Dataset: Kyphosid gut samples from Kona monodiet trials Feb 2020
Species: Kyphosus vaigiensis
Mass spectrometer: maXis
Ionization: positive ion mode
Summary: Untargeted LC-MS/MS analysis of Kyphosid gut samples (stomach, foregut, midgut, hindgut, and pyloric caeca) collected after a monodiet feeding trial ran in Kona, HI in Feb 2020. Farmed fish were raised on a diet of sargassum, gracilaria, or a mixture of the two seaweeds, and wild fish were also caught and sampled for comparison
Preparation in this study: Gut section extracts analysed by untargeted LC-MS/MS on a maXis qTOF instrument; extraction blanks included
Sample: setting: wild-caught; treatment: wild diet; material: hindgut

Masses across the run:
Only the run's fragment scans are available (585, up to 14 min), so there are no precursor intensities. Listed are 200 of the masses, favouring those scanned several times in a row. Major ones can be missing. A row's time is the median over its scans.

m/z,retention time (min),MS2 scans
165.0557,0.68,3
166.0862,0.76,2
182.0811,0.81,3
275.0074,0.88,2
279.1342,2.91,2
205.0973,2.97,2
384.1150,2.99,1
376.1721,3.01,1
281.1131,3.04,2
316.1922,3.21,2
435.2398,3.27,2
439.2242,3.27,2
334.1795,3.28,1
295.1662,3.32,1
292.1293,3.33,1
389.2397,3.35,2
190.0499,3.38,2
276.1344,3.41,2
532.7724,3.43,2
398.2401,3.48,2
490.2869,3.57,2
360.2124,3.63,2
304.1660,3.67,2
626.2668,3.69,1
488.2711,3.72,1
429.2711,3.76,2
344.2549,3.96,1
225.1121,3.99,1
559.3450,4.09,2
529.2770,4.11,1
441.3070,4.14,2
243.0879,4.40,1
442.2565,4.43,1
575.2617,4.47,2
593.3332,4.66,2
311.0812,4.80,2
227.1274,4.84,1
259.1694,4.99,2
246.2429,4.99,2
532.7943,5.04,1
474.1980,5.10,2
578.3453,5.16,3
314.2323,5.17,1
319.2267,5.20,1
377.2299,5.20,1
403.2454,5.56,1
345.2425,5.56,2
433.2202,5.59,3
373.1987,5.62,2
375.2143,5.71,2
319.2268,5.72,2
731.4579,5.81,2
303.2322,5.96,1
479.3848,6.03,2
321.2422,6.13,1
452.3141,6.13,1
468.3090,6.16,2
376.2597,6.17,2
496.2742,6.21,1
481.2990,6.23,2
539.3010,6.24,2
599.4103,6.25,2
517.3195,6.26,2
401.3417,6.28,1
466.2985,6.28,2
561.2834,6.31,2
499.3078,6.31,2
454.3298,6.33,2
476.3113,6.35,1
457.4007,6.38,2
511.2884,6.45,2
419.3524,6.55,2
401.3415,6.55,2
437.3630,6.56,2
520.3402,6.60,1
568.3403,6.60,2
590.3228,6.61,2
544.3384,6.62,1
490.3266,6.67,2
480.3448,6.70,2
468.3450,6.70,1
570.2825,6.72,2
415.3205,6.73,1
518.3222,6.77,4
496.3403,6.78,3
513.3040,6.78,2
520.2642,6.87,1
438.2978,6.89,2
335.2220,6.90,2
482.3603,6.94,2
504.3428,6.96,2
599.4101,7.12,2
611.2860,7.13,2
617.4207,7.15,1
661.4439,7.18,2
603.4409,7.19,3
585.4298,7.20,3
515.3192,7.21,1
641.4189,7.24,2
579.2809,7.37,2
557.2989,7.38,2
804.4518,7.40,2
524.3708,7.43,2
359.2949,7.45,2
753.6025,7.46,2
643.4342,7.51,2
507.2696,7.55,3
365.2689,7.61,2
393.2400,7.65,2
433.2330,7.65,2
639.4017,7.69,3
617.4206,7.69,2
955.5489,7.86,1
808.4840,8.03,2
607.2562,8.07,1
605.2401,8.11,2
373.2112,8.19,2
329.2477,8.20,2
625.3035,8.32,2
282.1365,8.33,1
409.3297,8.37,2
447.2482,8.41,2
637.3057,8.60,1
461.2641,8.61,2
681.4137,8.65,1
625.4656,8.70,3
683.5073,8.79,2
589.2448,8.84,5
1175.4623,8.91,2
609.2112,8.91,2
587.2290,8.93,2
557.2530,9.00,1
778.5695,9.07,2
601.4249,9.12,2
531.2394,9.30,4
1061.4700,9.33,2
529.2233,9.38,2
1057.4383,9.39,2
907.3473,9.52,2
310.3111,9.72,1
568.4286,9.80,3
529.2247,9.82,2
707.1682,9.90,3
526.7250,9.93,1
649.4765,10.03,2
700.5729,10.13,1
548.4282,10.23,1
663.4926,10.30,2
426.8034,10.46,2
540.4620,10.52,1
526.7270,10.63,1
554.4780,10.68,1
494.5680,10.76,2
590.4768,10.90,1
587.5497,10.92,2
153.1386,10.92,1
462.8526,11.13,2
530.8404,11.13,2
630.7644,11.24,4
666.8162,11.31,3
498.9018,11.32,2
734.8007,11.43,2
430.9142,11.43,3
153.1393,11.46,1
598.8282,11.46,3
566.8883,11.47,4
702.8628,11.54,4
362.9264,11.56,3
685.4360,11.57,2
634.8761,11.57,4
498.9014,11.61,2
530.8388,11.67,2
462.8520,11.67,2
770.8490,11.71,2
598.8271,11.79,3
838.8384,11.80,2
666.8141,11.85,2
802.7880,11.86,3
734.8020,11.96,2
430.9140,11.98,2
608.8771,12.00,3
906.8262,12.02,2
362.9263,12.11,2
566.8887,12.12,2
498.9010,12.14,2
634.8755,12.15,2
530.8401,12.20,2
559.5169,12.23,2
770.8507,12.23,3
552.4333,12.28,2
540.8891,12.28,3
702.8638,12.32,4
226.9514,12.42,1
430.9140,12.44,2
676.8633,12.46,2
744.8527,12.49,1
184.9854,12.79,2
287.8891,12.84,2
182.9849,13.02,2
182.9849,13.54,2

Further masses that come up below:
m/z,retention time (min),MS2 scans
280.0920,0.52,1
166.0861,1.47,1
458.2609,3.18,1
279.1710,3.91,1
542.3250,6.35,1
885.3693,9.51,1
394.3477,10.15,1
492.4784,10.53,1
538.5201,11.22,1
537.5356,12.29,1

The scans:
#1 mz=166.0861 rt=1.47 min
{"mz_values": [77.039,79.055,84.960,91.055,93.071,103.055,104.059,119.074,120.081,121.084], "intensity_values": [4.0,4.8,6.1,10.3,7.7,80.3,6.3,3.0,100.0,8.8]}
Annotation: [M+H]+ of Phenylalanine (C9H11NO2); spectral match. c1cccc(CC(N)C(=O)O)c1 Stereochemistry is not determined.
Peak formulas, by exact mass:
- 79.055 = C6H7+ (*c1ccccc1)
- 91.055 = C7H7+ benzyl/tropylium
- 103.055 = C8H7+ loss of CH5NO2
- 120.081 = C8H10N+ phenylalanine immonium

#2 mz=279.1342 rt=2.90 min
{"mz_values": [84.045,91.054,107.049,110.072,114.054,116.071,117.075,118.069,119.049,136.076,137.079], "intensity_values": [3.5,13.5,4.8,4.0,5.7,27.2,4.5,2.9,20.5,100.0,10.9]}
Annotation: Formula C14H18N2O4, ion [M+H]+. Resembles tyrosyl-proline (NC(Cc1ccc(O)cc1)C(=O)N1CCCC1C(=O)O) but not peak for peak; possibly an isomer. (Organic acids and derivatives > Carboxylic acids and derivatives).
Peak formulas, by exact mass:
- 91.054 = C7H7+
- 116.071 = C5H10NO2+
- 119.049 = C8H7O+
- 136.076 = C8H10NO+

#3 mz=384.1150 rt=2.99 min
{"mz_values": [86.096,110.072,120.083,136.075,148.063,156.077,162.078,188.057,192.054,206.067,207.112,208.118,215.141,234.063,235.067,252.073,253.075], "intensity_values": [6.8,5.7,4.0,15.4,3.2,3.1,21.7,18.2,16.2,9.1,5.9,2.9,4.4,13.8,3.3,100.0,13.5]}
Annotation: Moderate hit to S-N6-succinyladenosine, O=C(O)CC(Nc1ncnc2c1ncn2C1OC(CO)C(O)C1O)C(=O)O; C14H17N5O8 as [M+H]+. The formula is firmer than the structure. Compound class: Purine nucleosides.
Peak formulas, by exact mass:
- 162.078 = C7H8N5+
- 188.057 = C8H6N5O+
- 192.054 = C9H8N2O3+•
- 234.063 = C9H8N5O3+
- 252.073 = C9H10N5O4+

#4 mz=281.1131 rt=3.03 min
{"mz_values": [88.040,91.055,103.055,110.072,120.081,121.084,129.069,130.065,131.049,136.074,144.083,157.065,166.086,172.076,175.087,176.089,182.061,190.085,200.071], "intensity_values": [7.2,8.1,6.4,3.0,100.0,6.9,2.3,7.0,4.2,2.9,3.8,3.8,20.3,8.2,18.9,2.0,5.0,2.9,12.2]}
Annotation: [M+H]+, C13H16N2O5, NC(CC(=O)O)C(O)=NC(Cc1ccccc1)C(=O)O, Asp-Phe [level 2]. (Carboxylic acids and derivatives).
Peak formulas, by exact mass:
- 88.040 = C3H6NO2+
- 91.055 = C7H7+ benzyl/tropylium
- 103.055 = C8H7+
- 120.081 = C8H10N+ phenylalanine immonium
- 129.069 = C10H9+
- 130.065 = C9H8N+
- 131.049 = C9H7O+
- 157.065 = C11H9O+
- 166.086 = C9H12NO2+
- 172.076 = C11H10NO+
- 175.087 = C10H11N2O+
- 182.061 = C12H8NO+
- 200.071 = C12H10NO2+

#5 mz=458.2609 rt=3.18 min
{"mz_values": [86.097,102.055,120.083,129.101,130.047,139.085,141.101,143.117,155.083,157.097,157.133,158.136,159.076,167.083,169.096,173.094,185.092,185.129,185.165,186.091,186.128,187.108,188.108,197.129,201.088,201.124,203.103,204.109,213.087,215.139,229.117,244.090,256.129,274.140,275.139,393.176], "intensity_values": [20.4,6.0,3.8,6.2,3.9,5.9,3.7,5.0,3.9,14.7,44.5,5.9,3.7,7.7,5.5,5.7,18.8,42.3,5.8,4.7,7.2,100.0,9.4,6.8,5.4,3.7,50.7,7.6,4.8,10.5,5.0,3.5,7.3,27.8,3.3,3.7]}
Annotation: Tentatively CC(C)CC(NC(=O)C(C)NC(=O)C1CCCN1C(=O)C(N)CO)C(=O)NC(C)C(=O)O or a related isomer (C20H35N5O7, [M+H]+). Likely class: Polypeptides.
Peak formulas, by exact mass:
- 86.097 = C5H12N+
- 102.055 = C4H8NO2+
- 143.117 = C7H15N2O+
- 157.097 = C7H13N2O2+
- 157.133 = C8H17N2O+
- 185.092 = C8H13N2O3+
- 185.129 = C9H17N2O2+
- 185.165 = C10H21N2O+
- 186.091 = C12H12NO+
- 186.128 = C13H16N+
- 187.108 = C8H15N2O3+
- 188.108 = C12H14NO+
- 197.129 = C10H17N2O2+
- 203.103 = C8H15N2O4+
- 213.087 = C9H13N2O4+
- 215.139 = C10H19N2O3+
- 256.129 = C11H18N3O4+
- 274.140 = C11H20N3O5+

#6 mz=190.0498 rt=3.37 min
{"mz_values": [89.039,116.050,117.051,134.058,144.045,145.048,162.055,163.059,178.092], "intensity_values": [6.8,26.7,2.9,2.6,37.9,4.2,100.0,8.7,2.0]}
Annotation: [M+H]+ of Kynurenic acid (C10H7NO3); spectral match. [nH]1c(C(=O)O)cc(=O)c2ccccc12 The isomer 1-oxo-1,2-dihydroisoquinoline-3-carboxylic acid (O=C(O)c1cc2ccccc2c(=O)[nH]1) fits about as well.
Peak formulas, by exact mass:
- 89.039 = C7H5+
- 116.050 = C8H6N+ loss of C2H2O3
- 144.045 = C9H6NO+ loss of CH2O2
- 162.055 = C9H8NO2+ loss of CO

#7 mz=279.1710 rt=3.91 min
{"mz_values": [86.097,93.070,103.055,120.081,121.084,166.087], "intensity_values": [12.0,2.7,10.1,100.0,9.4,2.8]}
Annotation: Tentatively H-Phe-Leu-OH, CC(C)CC(NC(=O)C(N)Cc1ccccc1)C(=O)O or a related isomer (C15H22N2O3, [M+H]+).
Peak formulas, by exact mass:
- 86.097 = C5H12N+
- 103.055 = C8H7+
- 120.081 = C8H10N+

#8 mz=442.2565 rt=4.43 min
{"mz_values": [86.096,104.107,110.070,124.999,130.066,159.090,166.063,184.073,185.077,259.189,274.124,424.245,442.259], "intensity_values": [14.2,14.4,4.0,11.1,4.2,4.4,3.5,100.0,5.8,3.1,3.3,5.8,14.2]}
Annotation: Tentatively the lipid LPC 11:0;O (C19H40NO8P, [M+H]+).
Peak formulas, by exact mass:
- 86.096 = C5H12N+
- 104.107 = C5H14NO+
- 130.066 = C9H8N+
- 184.073 = C5H15NO4P+
- 424.245 = C19H39NO7P+ loss of H2O
- 442.259 = precursor

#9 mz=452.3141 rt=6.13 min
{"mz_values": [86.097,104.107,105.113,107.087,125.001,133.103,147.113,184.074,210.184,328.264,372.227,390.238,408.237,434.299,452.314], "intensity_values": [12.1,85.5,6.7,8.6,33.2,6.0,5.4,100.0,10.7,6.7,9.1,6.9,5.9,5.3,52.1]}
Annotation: Tentatively the lipid LPC O-14:1 (C22H46NO6P, [M+H]+).
Peak formulas, by exact mass:
- 86.097 = C5H12N+
- 104.107 = C5H14NO+
- 107.087 = C8H11+
- 125.001 = C2H6O4P+
- 184.074 = C5H15NO4P+
- 210.184 = C13H24NO+
- 452.314 = precursor

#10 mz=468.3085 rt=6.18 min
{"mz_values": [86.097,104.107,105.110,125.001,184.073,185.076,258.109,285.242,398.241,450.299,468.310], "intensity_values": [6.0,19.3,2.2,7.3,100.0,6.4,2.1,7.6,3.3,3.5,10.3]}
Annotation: [M+H]+ of LPC 14:0, C22H46NO7P (rule-based lipid annotation).
Peak formulas, by exact mass:
- 86.097 = C5H12N+
- 104.107 = C5H14NO+
- 184.073 = C5H15NO4P+
- 285.242 = C17H33O3+
- 468.310 = precursor

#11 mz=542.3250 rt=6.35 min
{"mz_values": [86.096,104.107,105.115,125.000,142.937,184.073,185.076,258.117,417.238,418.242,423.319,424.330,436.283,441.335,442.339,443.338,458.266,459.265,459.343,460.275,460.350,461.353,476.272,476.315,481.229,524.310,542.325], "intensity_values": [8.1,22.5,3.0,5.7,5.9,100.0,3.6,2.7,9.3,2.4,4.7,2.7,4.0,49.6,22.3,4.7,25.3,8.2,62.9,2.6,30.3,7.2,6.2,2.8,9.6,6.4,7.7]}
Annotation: Level 3: LPC 20:5 | C28H48NO7P | [M+H]+. The chain is known only by its carbons and double bonds.
Peak formulas, by exact mass:
- 86.096 = C5H12N+
- 104.107 = C5H14NO+
- 125.000 = C2H6O4P+
- 184.073 = C5H15NO4P+
- 458.266 = C23H41NO6P+ loss of C5H8O
- 459.265 = C27H40O4P+
- 542.325 = precursor

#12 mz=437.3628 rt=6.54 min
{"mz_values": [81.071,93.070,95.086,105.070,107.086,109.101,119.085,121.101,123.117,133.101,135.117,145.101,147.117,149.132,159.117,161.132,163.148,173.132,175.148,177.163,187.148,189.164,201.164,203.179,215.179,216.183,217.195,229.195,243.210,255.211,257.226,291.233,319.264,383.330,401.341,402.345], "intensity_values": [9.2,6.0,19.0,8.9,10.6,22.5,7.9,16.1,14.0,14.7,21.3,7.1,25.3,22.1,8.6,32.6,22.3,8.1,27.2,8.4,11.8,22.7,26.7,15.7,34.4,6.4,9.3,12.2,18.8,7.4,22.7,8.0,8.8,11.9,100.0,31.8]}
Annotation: Tentatively CC(CCCC(CO)CO)C1CCC2C3C(O)CC4CC(O)CCC4(C)C3CCC12C or a related isomer (C27H48O4, [M+H]+). Likely class: Steroids and steroid derivatives.
Peak formulas, by exact mass:
- 93.070 = C7H9+
- 95.086 = C7H11+
- 105.070 = C8H9+
- 107.086 = C8H11+
- 109.101 = C8H13+
- 119.085 = C9H11+
- 121.101 = C9H13+
- 123.117 = C9H15+
- 133.101 = C10H13+
- 135.117 = C10H15+
- 145.101 = C11H13+
- 147.117 = C11H15+
- 149.132 = C11H17+
- 159.117 = C12H15+
- 161.132 = C12H17+
- 163.148 = C12H19+
- 173.132 = C13H17+
- 175.148 = C13H19+
- 177.163 = C13H21+
- 187.148 = C14H19+
- 189.164 = C14H21+
- 201.164 = C15H21+
- 203.179 = C15H23+
- 215.179 = C16H23+
- 217.195 = C16H25+
- 229.195 = C17H25+
- 291.233 = C19H31O2+
- 319.264 = C21H35O2+
- 383.330 = C27H43O+ loss of 3 H2O
- 401.341 = C27H45O2+ loss of 2 H2O
Candidates for C27H48O4 [M+H]+, with the chance of each:
- CC(CCCC(CO)CO)C1CCC2C3C(O)CC4CC(O)CCC4(C)C3CCC12C: 0.26
- none of these: 0.74

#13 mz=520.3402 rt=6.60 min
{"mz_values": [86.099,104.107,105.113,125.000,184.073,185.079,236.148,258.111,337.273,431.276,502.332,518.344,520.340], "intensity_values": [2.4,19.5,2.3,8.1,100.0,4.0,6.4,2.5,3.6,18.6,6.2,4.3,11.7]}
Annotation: Level 3: LPC 18:2 | C26H50NO7P | [M+H]+. Double-bond position and branching are not determined.
Peak formulas, by exact mass:
- 104.107 = C5H14NO+
- 125.000 = C2H6O4P+
- 184.073 = C5H15NO4P+
- 520.340 = precursor

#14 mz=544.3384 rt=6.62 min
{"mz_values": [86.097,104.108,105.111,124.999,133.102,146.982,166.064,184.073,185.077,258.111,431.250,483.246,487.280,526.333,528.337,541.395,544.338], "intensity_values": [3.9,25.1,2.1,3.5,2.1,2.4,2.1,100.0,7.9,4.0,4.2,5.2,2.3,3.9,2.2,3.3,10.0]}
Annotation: Probably LPC 20:4, C28H50NO7P, as [M+H]+.
Peak formulas, by exact mass:
- 104.108 = C5H14NO+
- 184.073 = C5H15NO4P+
- 544.338 = precursor

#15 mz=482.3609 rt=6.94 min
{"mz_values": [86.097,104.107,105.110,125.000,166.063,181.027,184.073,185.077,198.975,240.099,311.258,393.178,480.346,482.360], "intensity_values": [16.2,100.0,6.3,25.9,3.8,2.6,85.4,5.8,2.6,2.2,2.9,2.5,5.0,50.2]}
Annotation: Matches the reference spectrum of LPC O-16:0: C24H52NO6P, ion [M+H]+. Compound class: ether lysophosphatidylcholine.
Peak formulas, by exact mass:
- 86.097 = C5H12N+
- 104.107 = C5H14NO+
- 125.000 = C2H6O4P+
- 166.063 = C5H13NO3P+
- 184.073 = C5H15NO4P+
- 482.360 = precursor

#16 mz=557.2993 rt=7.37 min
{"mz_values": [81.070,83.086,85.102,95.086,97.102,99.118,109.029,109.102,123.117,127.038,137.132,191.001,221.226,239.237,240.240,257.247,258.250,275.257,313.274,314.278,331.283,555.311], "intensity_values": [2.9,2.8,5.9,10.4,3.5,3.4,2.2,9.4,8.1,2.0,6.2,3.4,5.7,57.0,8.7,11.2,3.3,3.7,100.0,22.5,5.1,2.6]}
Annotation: Tentatively the lipid SQMG 16:0 (C25H48O11S, [M+H]+).
Peak formulas, by exact mass:
- 85.102 = C6H13+
- 95.086 = C7H11+
- 109.102 = C8H13+
- 123.117 = C9H15+
- 137.132 = C10H17+
- 221.226 = C16H29+
- 239.237 = C16H31O+
- 257.247 = C16H33O2+
- 313.274 = C19H37O3+

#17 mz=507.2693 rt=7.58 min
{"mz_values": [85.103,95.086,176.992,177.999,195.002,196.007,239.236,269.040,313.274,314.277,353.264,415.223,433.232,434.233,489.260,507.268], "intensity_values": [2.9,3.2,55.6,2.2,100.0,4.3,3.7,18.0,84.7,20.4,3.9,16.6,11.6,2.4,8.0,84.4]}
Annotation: [M+Na]+ of LPG 16:0, C22H45O9P.
Peak formulas, by exact mass:
- 176.992 = C3H7NaO5P+
- 195.002 = C3H9NaO6P+
- 313.274 = C19H37O3+
- 415.223 = C19H37NaO6P+ loss of C3H8O3
- 433.232 = C19H39NaO7P+ loss of C3H6O2
- 489.260 = C22H43NaO8P+ loss of H2O
- 507.268 = precursor

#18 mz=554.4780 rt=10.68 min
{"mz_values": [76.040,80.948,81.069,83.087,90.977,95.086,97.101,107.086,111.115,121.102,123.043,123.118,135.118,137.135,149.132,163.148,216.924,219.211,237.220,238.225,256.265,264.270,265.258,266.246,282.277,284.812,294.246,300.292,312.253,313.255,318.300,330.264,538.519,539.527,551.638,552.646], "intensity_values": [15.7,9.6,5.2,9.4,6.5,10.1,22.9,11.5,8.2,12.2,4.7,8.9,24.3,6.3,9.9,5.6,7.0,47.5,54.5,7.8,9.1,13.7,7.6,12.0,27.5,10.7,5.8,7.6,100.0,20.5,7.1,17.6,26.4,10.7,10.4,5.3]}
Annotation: Tentatively CC(C)CCCCCCCCCCCC(=O)OC(CCCCCCCCCCC(C)C)CC(=O)NCC(=O)O or a related isomer (C33H63NO5, [M+H]+). Likely class: Carboxylic acids and derivatives.
Peak formulas, by exact mass:
- 76.040 = C2H6NO2+
- 81.069 = C6H9+
- 95.086 = C7H11+
- 97.101 = C7H13+
- 107.086 = C8H11+
- 121.102 = C9H13+
- 123.043 = C7H7O2+
- 123.118 = C9H15+
- 135.118 = C10H15+
- 149.132 = C11H17+
- 163.148 = C12H19+
- 219.211 = C16H27+
- 312.253 = C18H34NO3+
- 318.300 = C18H40NO3+
- 330.264 = C18H36NO4+
Candidates for C33H63NO5 [M+H]+, with the chance of each:
- CC(C)CCCCCCCCCCCC(=O)OC(CCCCCCCCCCC(C)C)CC(=O)NCC(=O)O: 0.10
- Topostin B-553, CCCCCCCCCCCCCC(CC(=O)NCC(=O)O)OC(=O)CCCCCCCCCCCC(C)C: 0.08
- none of these: 0.82

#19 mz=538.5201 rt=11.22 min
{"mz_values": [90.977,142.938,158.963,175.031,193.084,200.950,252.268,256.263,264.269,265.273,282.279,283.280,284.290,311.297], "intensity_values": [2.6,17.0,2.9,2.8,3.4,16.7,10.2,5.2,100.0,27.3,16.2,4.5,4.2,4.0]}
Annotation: Level 3: Cer 18:1;O2/16:0 | C34H67NO3 | [M+H]+.
Peak formulas, by exact mass:
- 252.268 = C17H34N+
- 256.263 = C16H34NO+
- 264.269 = C18H34N+
- 282.279 = C18H36NO+

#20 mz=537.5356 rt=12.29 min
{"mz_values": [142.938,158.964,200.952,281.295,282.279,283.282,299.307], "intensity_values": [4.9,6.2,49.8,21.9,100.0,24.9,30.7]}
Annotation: Tentatively N-[2-(hexadecanoylamino)ethyl]hexadecanamide, CCCCCCCCCCCCCCCC(=O)NCCNC(=O)CCCCCCCCCCCCCCC or a related isomer (C34H68N2O2, [M+H]+).
Peak formulas, by exact mass:
- 281.295 = C18H37N2+
- 282.279 = C18H36NO+
- 299.307 = C18H39N2O+

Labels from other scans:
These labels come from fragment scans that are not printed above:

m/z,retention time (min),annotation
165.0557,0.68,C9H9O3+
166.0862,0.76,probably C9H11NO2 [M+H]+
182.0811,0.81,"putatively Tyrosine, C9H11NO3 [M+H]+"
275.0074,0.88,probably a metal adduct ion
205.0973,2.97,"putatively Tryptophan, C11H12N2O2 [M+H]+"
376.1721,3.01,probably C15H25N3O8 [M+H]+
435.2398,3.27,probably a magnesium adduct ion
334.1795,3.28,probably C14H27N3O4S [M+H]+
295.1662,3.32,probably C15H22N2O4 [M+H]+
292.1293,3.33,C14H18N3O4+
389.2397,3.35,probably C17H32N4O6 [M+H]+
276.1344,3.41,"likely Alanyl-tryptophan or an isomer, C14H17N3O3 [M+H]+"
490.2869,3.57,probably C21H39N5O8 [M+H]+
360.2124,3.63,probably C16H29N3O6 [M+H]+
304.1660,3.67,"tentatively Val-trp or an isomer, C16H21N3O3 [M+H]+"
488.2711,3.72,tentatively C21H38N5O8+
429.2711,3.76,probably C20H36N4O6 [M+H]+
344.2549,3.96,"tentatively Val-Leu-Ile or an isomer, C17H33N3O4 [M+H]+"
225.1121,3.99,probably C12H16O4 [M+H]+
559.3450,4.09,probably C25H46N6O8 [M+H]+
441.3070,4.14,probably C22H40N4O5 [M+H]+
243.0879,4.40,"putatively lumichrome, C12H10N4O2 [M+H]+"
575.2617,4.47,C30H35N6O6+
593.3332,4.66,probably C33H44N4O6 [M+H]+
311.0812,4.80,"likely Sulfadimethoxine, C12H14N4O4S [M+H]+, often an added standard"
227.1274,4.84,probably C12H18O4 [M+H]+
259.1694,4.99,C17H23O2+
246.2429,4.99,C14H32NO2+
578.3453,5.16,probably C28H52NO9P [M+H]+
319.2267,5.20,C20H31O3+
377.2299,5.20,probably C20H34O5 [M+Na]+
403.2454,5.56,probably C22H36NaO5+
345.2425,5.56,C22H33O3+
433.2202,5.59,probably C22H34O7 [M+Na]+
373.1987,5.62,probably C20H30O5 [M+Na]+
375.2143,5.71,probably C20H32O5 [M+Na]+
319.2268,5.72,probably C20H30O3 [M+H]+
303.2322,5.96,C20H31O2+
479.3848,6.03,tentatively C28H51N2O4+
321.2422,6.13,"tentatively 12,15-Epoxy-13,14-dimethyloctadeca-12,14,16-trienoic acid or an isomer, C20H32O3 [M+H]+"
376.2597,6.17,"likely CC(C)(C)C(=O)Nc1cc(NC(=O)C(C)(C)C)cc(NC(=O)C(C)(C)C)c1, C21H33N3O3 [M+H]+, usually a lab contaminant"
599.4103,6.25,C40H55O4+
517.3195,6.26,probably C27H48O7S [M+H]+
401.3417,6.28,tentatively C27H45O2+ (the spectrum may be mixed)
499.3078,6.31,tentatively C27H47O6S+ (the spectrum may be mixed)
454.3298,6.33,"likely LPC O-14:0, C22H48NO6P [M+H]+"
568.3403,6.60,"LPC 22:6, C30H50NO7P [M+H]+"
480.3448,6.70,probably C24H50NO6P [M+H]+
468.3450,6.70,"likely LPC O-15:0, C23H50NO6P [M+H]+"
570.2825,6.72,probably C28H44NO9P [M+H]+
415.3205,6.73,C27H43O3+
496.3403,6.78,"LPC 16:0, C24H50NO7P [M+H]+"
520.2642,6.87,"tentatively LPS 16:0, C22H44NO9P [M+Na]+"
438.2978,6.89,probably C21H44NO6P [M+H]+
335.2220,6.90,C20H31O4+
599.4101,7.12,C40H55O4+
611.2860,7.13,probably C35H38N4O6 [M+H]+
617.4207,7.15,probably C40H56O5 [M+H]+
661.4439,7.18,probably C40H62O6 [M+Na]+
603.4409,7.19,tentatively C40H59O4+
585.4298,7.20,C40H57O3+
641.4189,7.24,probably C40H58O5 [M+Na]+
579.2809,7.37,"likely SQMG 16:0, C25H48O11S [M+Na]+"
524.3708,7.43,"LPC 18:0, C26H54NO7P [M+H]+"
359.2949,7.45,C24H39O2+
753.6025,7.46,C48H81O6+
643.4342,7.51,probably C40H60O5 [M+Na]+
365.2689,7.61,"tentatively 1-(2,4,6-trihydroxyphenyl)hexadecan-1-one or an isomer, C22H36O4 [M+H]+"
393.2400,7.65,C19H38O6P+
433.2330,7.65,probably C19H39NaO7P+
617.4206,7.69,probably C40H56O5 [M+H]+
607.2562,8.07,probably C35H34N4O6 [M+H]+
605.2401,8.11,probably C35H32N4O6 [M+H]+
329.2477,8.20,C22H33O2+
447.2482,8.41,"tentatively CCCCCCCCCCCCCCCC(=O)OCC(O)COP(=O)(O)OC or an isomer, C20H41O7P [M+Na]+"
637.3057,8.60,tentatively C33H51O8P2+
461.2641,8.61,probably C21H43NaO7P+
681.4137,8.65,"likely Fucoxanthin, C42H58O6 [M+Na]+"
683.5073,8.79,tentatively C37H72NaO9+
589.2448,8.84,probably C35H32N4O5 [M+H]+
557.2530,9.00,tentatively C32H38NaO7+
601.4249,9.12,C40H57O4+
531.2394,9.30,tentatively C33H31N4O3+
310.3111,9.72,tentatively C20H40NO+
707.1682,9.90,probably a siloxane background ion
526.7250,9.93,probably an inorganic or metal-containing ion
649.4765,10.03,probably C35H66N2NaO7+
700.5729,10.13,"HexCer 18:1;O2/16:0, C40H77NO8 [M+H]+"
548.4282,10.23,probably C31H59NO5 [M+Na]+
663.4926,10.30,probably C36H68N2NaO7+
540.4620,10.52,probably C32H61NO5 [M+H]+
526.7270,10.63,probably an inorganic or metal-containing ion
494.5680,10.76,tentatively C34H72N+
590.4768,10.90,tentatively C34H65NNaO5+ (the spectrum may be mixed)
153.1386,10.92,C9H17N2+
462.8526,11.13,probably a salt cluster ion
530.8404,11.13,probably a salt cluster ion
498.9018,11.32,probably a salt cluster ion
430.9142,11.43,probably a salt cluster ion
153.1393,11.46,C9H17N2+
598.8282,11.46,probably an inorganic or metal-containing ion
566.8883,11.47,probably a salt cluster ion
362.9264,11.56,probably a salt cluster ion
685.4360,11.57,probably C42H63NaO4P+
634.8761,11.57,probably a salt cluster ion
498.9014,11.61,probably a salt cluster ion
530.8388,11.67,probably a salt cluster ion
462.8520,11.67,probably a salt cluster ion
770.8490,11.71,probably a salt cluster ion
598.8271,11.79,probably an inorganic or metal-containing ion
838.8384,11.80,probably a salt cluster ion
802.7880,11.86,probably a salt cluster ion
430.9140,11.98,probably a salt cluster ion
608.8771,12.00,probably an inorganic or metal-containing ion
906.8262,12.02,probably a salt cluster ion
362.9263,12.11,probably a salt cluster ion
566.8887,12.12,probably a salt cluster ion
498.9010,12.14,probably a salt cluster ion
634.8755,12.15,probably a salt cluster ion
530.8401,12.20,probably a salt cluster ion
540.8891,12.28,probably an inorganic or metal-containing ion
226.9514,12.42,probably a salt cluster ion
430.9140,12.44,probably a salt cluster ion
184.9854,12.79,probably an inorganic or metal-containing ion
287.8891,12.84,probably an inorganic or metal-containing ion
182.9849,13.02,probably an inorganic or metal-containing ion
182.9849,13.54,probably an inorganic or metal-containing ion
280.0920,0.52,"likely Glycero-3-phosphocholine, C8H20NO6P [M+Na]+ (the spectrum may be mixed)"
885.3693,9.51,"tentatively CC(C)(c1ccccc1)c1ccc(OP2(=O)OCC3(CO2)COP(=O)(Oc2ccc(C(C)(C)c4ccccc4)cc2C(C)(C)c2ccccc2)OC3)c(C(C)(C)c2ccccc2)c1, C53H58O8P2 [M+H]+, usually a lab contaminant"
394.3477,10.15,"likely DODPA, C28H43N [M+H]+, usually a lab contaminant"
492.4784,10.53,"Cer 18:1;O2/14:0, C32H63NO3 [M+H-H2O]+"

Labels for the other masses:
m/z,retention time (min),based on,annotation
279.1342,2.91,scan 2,"tentatively tyrosyl-proline or an isomer, C14H18N2O4 [M+H]+"
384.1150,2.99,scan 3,"tentatively S-N6-succinyladenosine or an isomer, C14H17N5O8 [M+H]+"
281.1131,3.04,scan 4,"putatively Asp-Phe, C13H16N2O5 [M+H]+"
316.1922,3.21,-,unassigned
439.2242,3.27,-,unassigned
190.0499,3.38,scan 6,"putatively Kynurenic acid or an isomer, C10H7NO3 [M+H]+"
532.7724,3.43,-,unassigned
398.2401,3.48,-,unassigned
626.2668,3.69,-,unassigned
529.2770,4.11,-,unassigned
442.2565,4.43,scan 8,"tentatively LPC 11:0;O, C19H40NO8P [M+H]+"
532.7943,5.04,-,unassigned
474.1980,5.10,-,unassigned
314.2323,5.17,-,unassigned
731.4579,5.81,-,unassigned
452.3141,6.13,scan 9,"tentatively LPC O-14:1, C22H46NO6P [M+H]+"
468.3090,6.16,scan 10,"LPC 14:0, C22H46NO7P [M+H]+"
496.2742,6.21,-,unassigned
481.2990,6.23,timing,probably [M+H-2H2O]+ of the molecule that gives 517.3195 (C27H48O7S)
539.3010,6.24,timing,probably [M+Na]+ of the molecule that gives 517.3195 (C27H48O7S)
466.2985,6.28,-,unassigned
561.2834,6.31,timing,probably [M+2Na-H]+ of the molecule that gives 517.3195 (C27H48O7S)
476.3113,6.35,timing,probably [M+Na]+ of the molecule that gives 454.3298 (likely LPC O-14:0)
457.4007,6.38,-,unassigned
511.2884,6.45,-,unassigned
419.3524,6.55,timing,probably [M+H-H2O]+ of the molecule that gives 437.3630 (C27H48O4)
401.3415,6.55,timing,probably [M+H-2H2O]+ of the molecule that gives 437.3630 (C27H48O4)
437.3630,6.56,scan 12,"tentatively CC(CCCC(CO)CO)C1CCC2C3C(O)CC4CC(O)CCC4(C)C3CCC12C or an isomer, C27H48O4 [M+H]+"
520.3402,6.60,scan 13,"LPC 18:2, C26H50NO7P [M+H]+"
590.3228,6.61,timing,probably [M+Na]+ of the molecule that gives 568.3403 (LPC 22:6)
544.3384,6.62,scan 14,"likely LPC 20:4, C28H50NO7P [M+H]+"
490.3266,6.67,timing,probably [M+Na]+ of the molecule that gives 468.3450 (likely LPC O-15:0)
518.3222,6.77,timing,probably [M+Na]+ of the molecule that gives 496.3403 (LPC 16:0)
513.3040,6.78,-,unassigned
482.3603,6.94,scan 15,"putatively LPC O-16:0, C24H52NO6P [M+H]+"
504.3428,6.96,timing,probably [M+Na]+ of the molecule that gives 482.3603 (putatively LPC O-16:0)
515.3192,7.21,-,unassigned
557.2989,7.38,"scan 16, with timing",probably [M+H]+ of the molecule that gives 579.2809 (likely SQMG 16:0)
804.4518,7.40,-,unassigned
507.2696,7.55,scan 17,"LPG 16:0, C22H45O9P [M+Na]+"
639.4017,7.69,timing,probably [M+Na]+ of the molecule that gives 617.4206 (C40H56O5)
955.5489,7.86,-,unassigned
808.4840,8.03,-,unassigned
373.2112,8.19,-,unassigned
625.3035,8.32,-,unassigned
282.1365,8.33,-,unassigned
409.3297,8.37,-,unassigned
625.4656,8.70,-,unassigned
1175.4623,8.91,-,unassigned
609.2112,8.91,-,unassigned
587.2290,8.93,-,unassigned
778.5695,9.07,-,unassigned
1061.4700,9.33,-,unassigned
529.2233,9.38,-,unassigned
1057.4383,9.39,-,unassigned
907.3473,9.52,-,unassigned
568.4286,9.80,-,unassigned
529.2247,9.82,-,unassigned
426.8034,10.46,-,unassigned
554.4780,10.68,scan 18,"tentatively CC(C)CCCCCCCCCCCC(=O)OC(CCCCCCCCCCC(C)C)CC(=O)NCC(=O)O or an isomer, C33H63NO5 [M+H]+"
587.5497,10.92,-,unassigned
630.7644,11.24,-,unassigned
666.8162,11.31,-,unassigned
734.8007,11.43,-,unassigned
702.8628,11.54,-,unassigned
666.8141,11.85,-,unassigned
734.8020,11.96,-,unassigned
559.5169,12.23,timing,"probably [M+Na]+ of the molecule that gives 537.5356 (tentatively N-[2-(hexadecanoylamino)ethyl]hexadecanamide or an isomer), usually a lab contaminant"
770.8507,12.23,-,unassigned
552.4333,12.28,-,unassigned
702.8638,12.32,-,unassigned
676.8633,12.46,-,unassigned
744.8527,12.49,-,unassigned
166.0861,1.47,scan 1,"putatively Phenylalanine, C9H11NO2 [M+H]+"
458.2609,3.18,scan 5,"tentatively CC(C)CC(NC(=O)C(C)NC(=O)C1CCCN1C(=O)C(N)CO)C(=O)NC(C)C(=O)O or an isomer, C20H35N5O7 [M+H]+"
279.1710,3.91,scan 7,"tentatively H-Phe-Leu-OH or an isomer, C15H22N2O3 [M+H]+"
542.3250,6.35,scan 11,"LPC 20:5, C28H48NO7P [M+H]+"
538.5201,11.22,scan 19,"Cer 18:1;O2/16:0, C34H67NO3 [M+H]+"
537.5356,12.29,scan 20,"tentatively N-[2-(hexadecanoylamino)ethyl]hexadecanamide or an isomer, C34H68N2O2 [M+H]+, usually a lab contaminant"

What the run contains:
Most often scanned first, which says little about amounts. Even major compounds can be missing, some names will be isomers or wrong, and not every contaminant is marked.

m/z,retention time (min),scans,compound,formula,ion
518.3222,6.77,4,LPC 16:0,C24H50NO7P,probably [M+Na]+
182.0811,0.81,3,putatively Tyrosine,C9H11NO3,[M+H]+
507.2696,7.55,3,LPG 16:0,C22H45O9P,[M+Na]+
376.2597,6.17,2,"likely CC(C)(C)C(=O)Nc1cc(NC(=O)C(C)(C)C)cc(NC(=O)C(C)(C)C)c1, usually a lab contaminant",C21H33N3O3,[M+H]+
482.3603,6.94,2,putatively LPC O-16:0,C24H52NO6P,[M+H]+
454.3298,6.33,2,likely LPC O-14:0,C22H48NO6P,[M+H]+
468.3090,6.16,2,LPC 14:0,C22H46NO7P,[M+H]+
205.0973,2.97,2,putatively Tryptophan,C11H12N2O2,[M+H]+
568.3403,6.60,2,LPC 22:6,C30H50NO7P,[M+H]+
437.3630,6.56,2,tentatively CC(CCCC(CO)CO)C1CCC2C3C(O)CC4CC(O)CCC4(C)C3CCC12C or an isomer,C27H48O4,[M+H]+
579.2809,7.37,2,likely SQMG 16:0,C25H48O11S,[M+Na]+
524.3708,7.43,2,LPC 18:0,C26H54NO7P,[M+H]+
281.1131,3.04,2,putatively Asp-Phe,C13H16N2O5,[M+H]+
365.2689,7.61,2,"tentatively 1-(2,4,6-trihydroxyphenyl)hexadecan-1-one or an isomer",C22H36O4,[M+H]+
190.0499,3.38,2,putatively Kynurenic acid or an isomer,C10H7NO3,[M+H]+
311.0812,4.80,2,"likely Sulfadimethoxine, often an added standard",C12H14N4O4S,[M+H]+
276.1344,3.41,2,likely Alanyl-tryptophan or an isomer,C14H17N3O3,[M+H]+
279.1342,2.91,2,tentatively tyrosyl-proline or an isomer,C14H18N2O4,[M+H]+
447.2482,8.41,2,tentatively CCCCCCCCCCCCCCCC(=O)OCC(O)COP(=O)(O)OC or an isomer,C20H41O7P,[M+Na]+
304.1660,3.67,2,tentatively Val-trp or an isomer,C16H21N3O3,[M+H]+
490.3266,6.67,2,likely LPC O-15:0,C23H50NO6P,probably [M+Na]+
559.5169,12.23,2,"tentatively N-[2-(hexadecanoylamino)ethyl]hexadecanamide or an isomer, usually a lab contaminant",C34H68N2O2,probably [M+Na]+
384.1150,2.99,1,tentatively S-N6-succinyladenosine or an isomer,C14H17N5O8,[M+H]+
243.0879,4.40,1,putatively lumichrome,C12H10N4O2,[M+H]+
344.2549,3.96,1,tentatively Val-Leu-Ile or an isomer,C17H33N3O4,[M+H]+
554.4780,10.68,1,tentatively CC(C)CCCCCCCCCCCC(=O)OC(CCCCCCCCCCC(C)C)CC(=O)NCC(=O)O or an isomer,C33H63NO5,[M+H]+
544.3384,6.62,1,likely LPC 20:4,C28H50NO7P,[M+H]+
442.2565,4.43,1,tentatively LPC 11:0;O,C19H40NO8P,[M+H]+
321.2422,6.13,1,"tentatively 12,15-Epoxy-13,14-dimethyloctadeca-12,14,16-trienoic acid or an isomer",C20H32O3,[M+H]+
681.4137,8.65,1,likely Fucoxanthin,C42H58O6,[M+Na]+
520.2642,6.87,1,tentatively LPS 16:0,C22H44NO9P,[M+Na]+
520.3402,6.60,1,LPC 18:2,C26H50NO7P,[M+H]+
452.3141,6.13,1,tentatively LPC O-14:1,C22H46NO6P,[M+H]+
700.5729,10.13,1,HexCer 18:1;O2/16:0,C40H77NO8,[M+H]+
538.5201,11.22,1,Cer 18:1;O2/16:0,C34H67NO3,[M+H]+
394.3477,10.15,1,"likely DODPA, usually a lab contaminant",C28H43N,[M+H]+
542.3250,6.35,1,LPC 20:5,C28H48NO7P,[M+H]+
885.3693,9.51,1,"tentatively CC(C)(c1ccccc1)c1ccc(OP2(=O)OCC3(CO2)COP(=O)(Oc2ccc(C(C)(C)c4ccccc4)cc2C(C)(C)c2ccccc2)OC3)c(C(C)(C)c2ccccc2)c1, usually a lab contaminant",C53H58O8P2,[M+H]+
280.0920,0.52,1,likely Glycero-3-phosphocholine (the spectrum may be mixed),C8H20NO6P,[M+Na]+
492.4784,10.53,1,Cer 18:1;O2/14:0,C32H63NO3,[M+H-H2O]+
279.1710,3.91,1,tentatively H-Phe-Leu-OH or an isomer,C15H22N2O3,[M+H]+
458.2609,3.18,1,tentatively CC(C)CC(NC(=O)C(C)NC(=O)C1CCCN1C(=O)C(N)CO)C(=O)NC(C)C(=O)O or an isomer,C20H35N5O7,[M+H]+
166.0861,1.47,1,putatively Phenylalanine,C9H11NO2,[M+H]+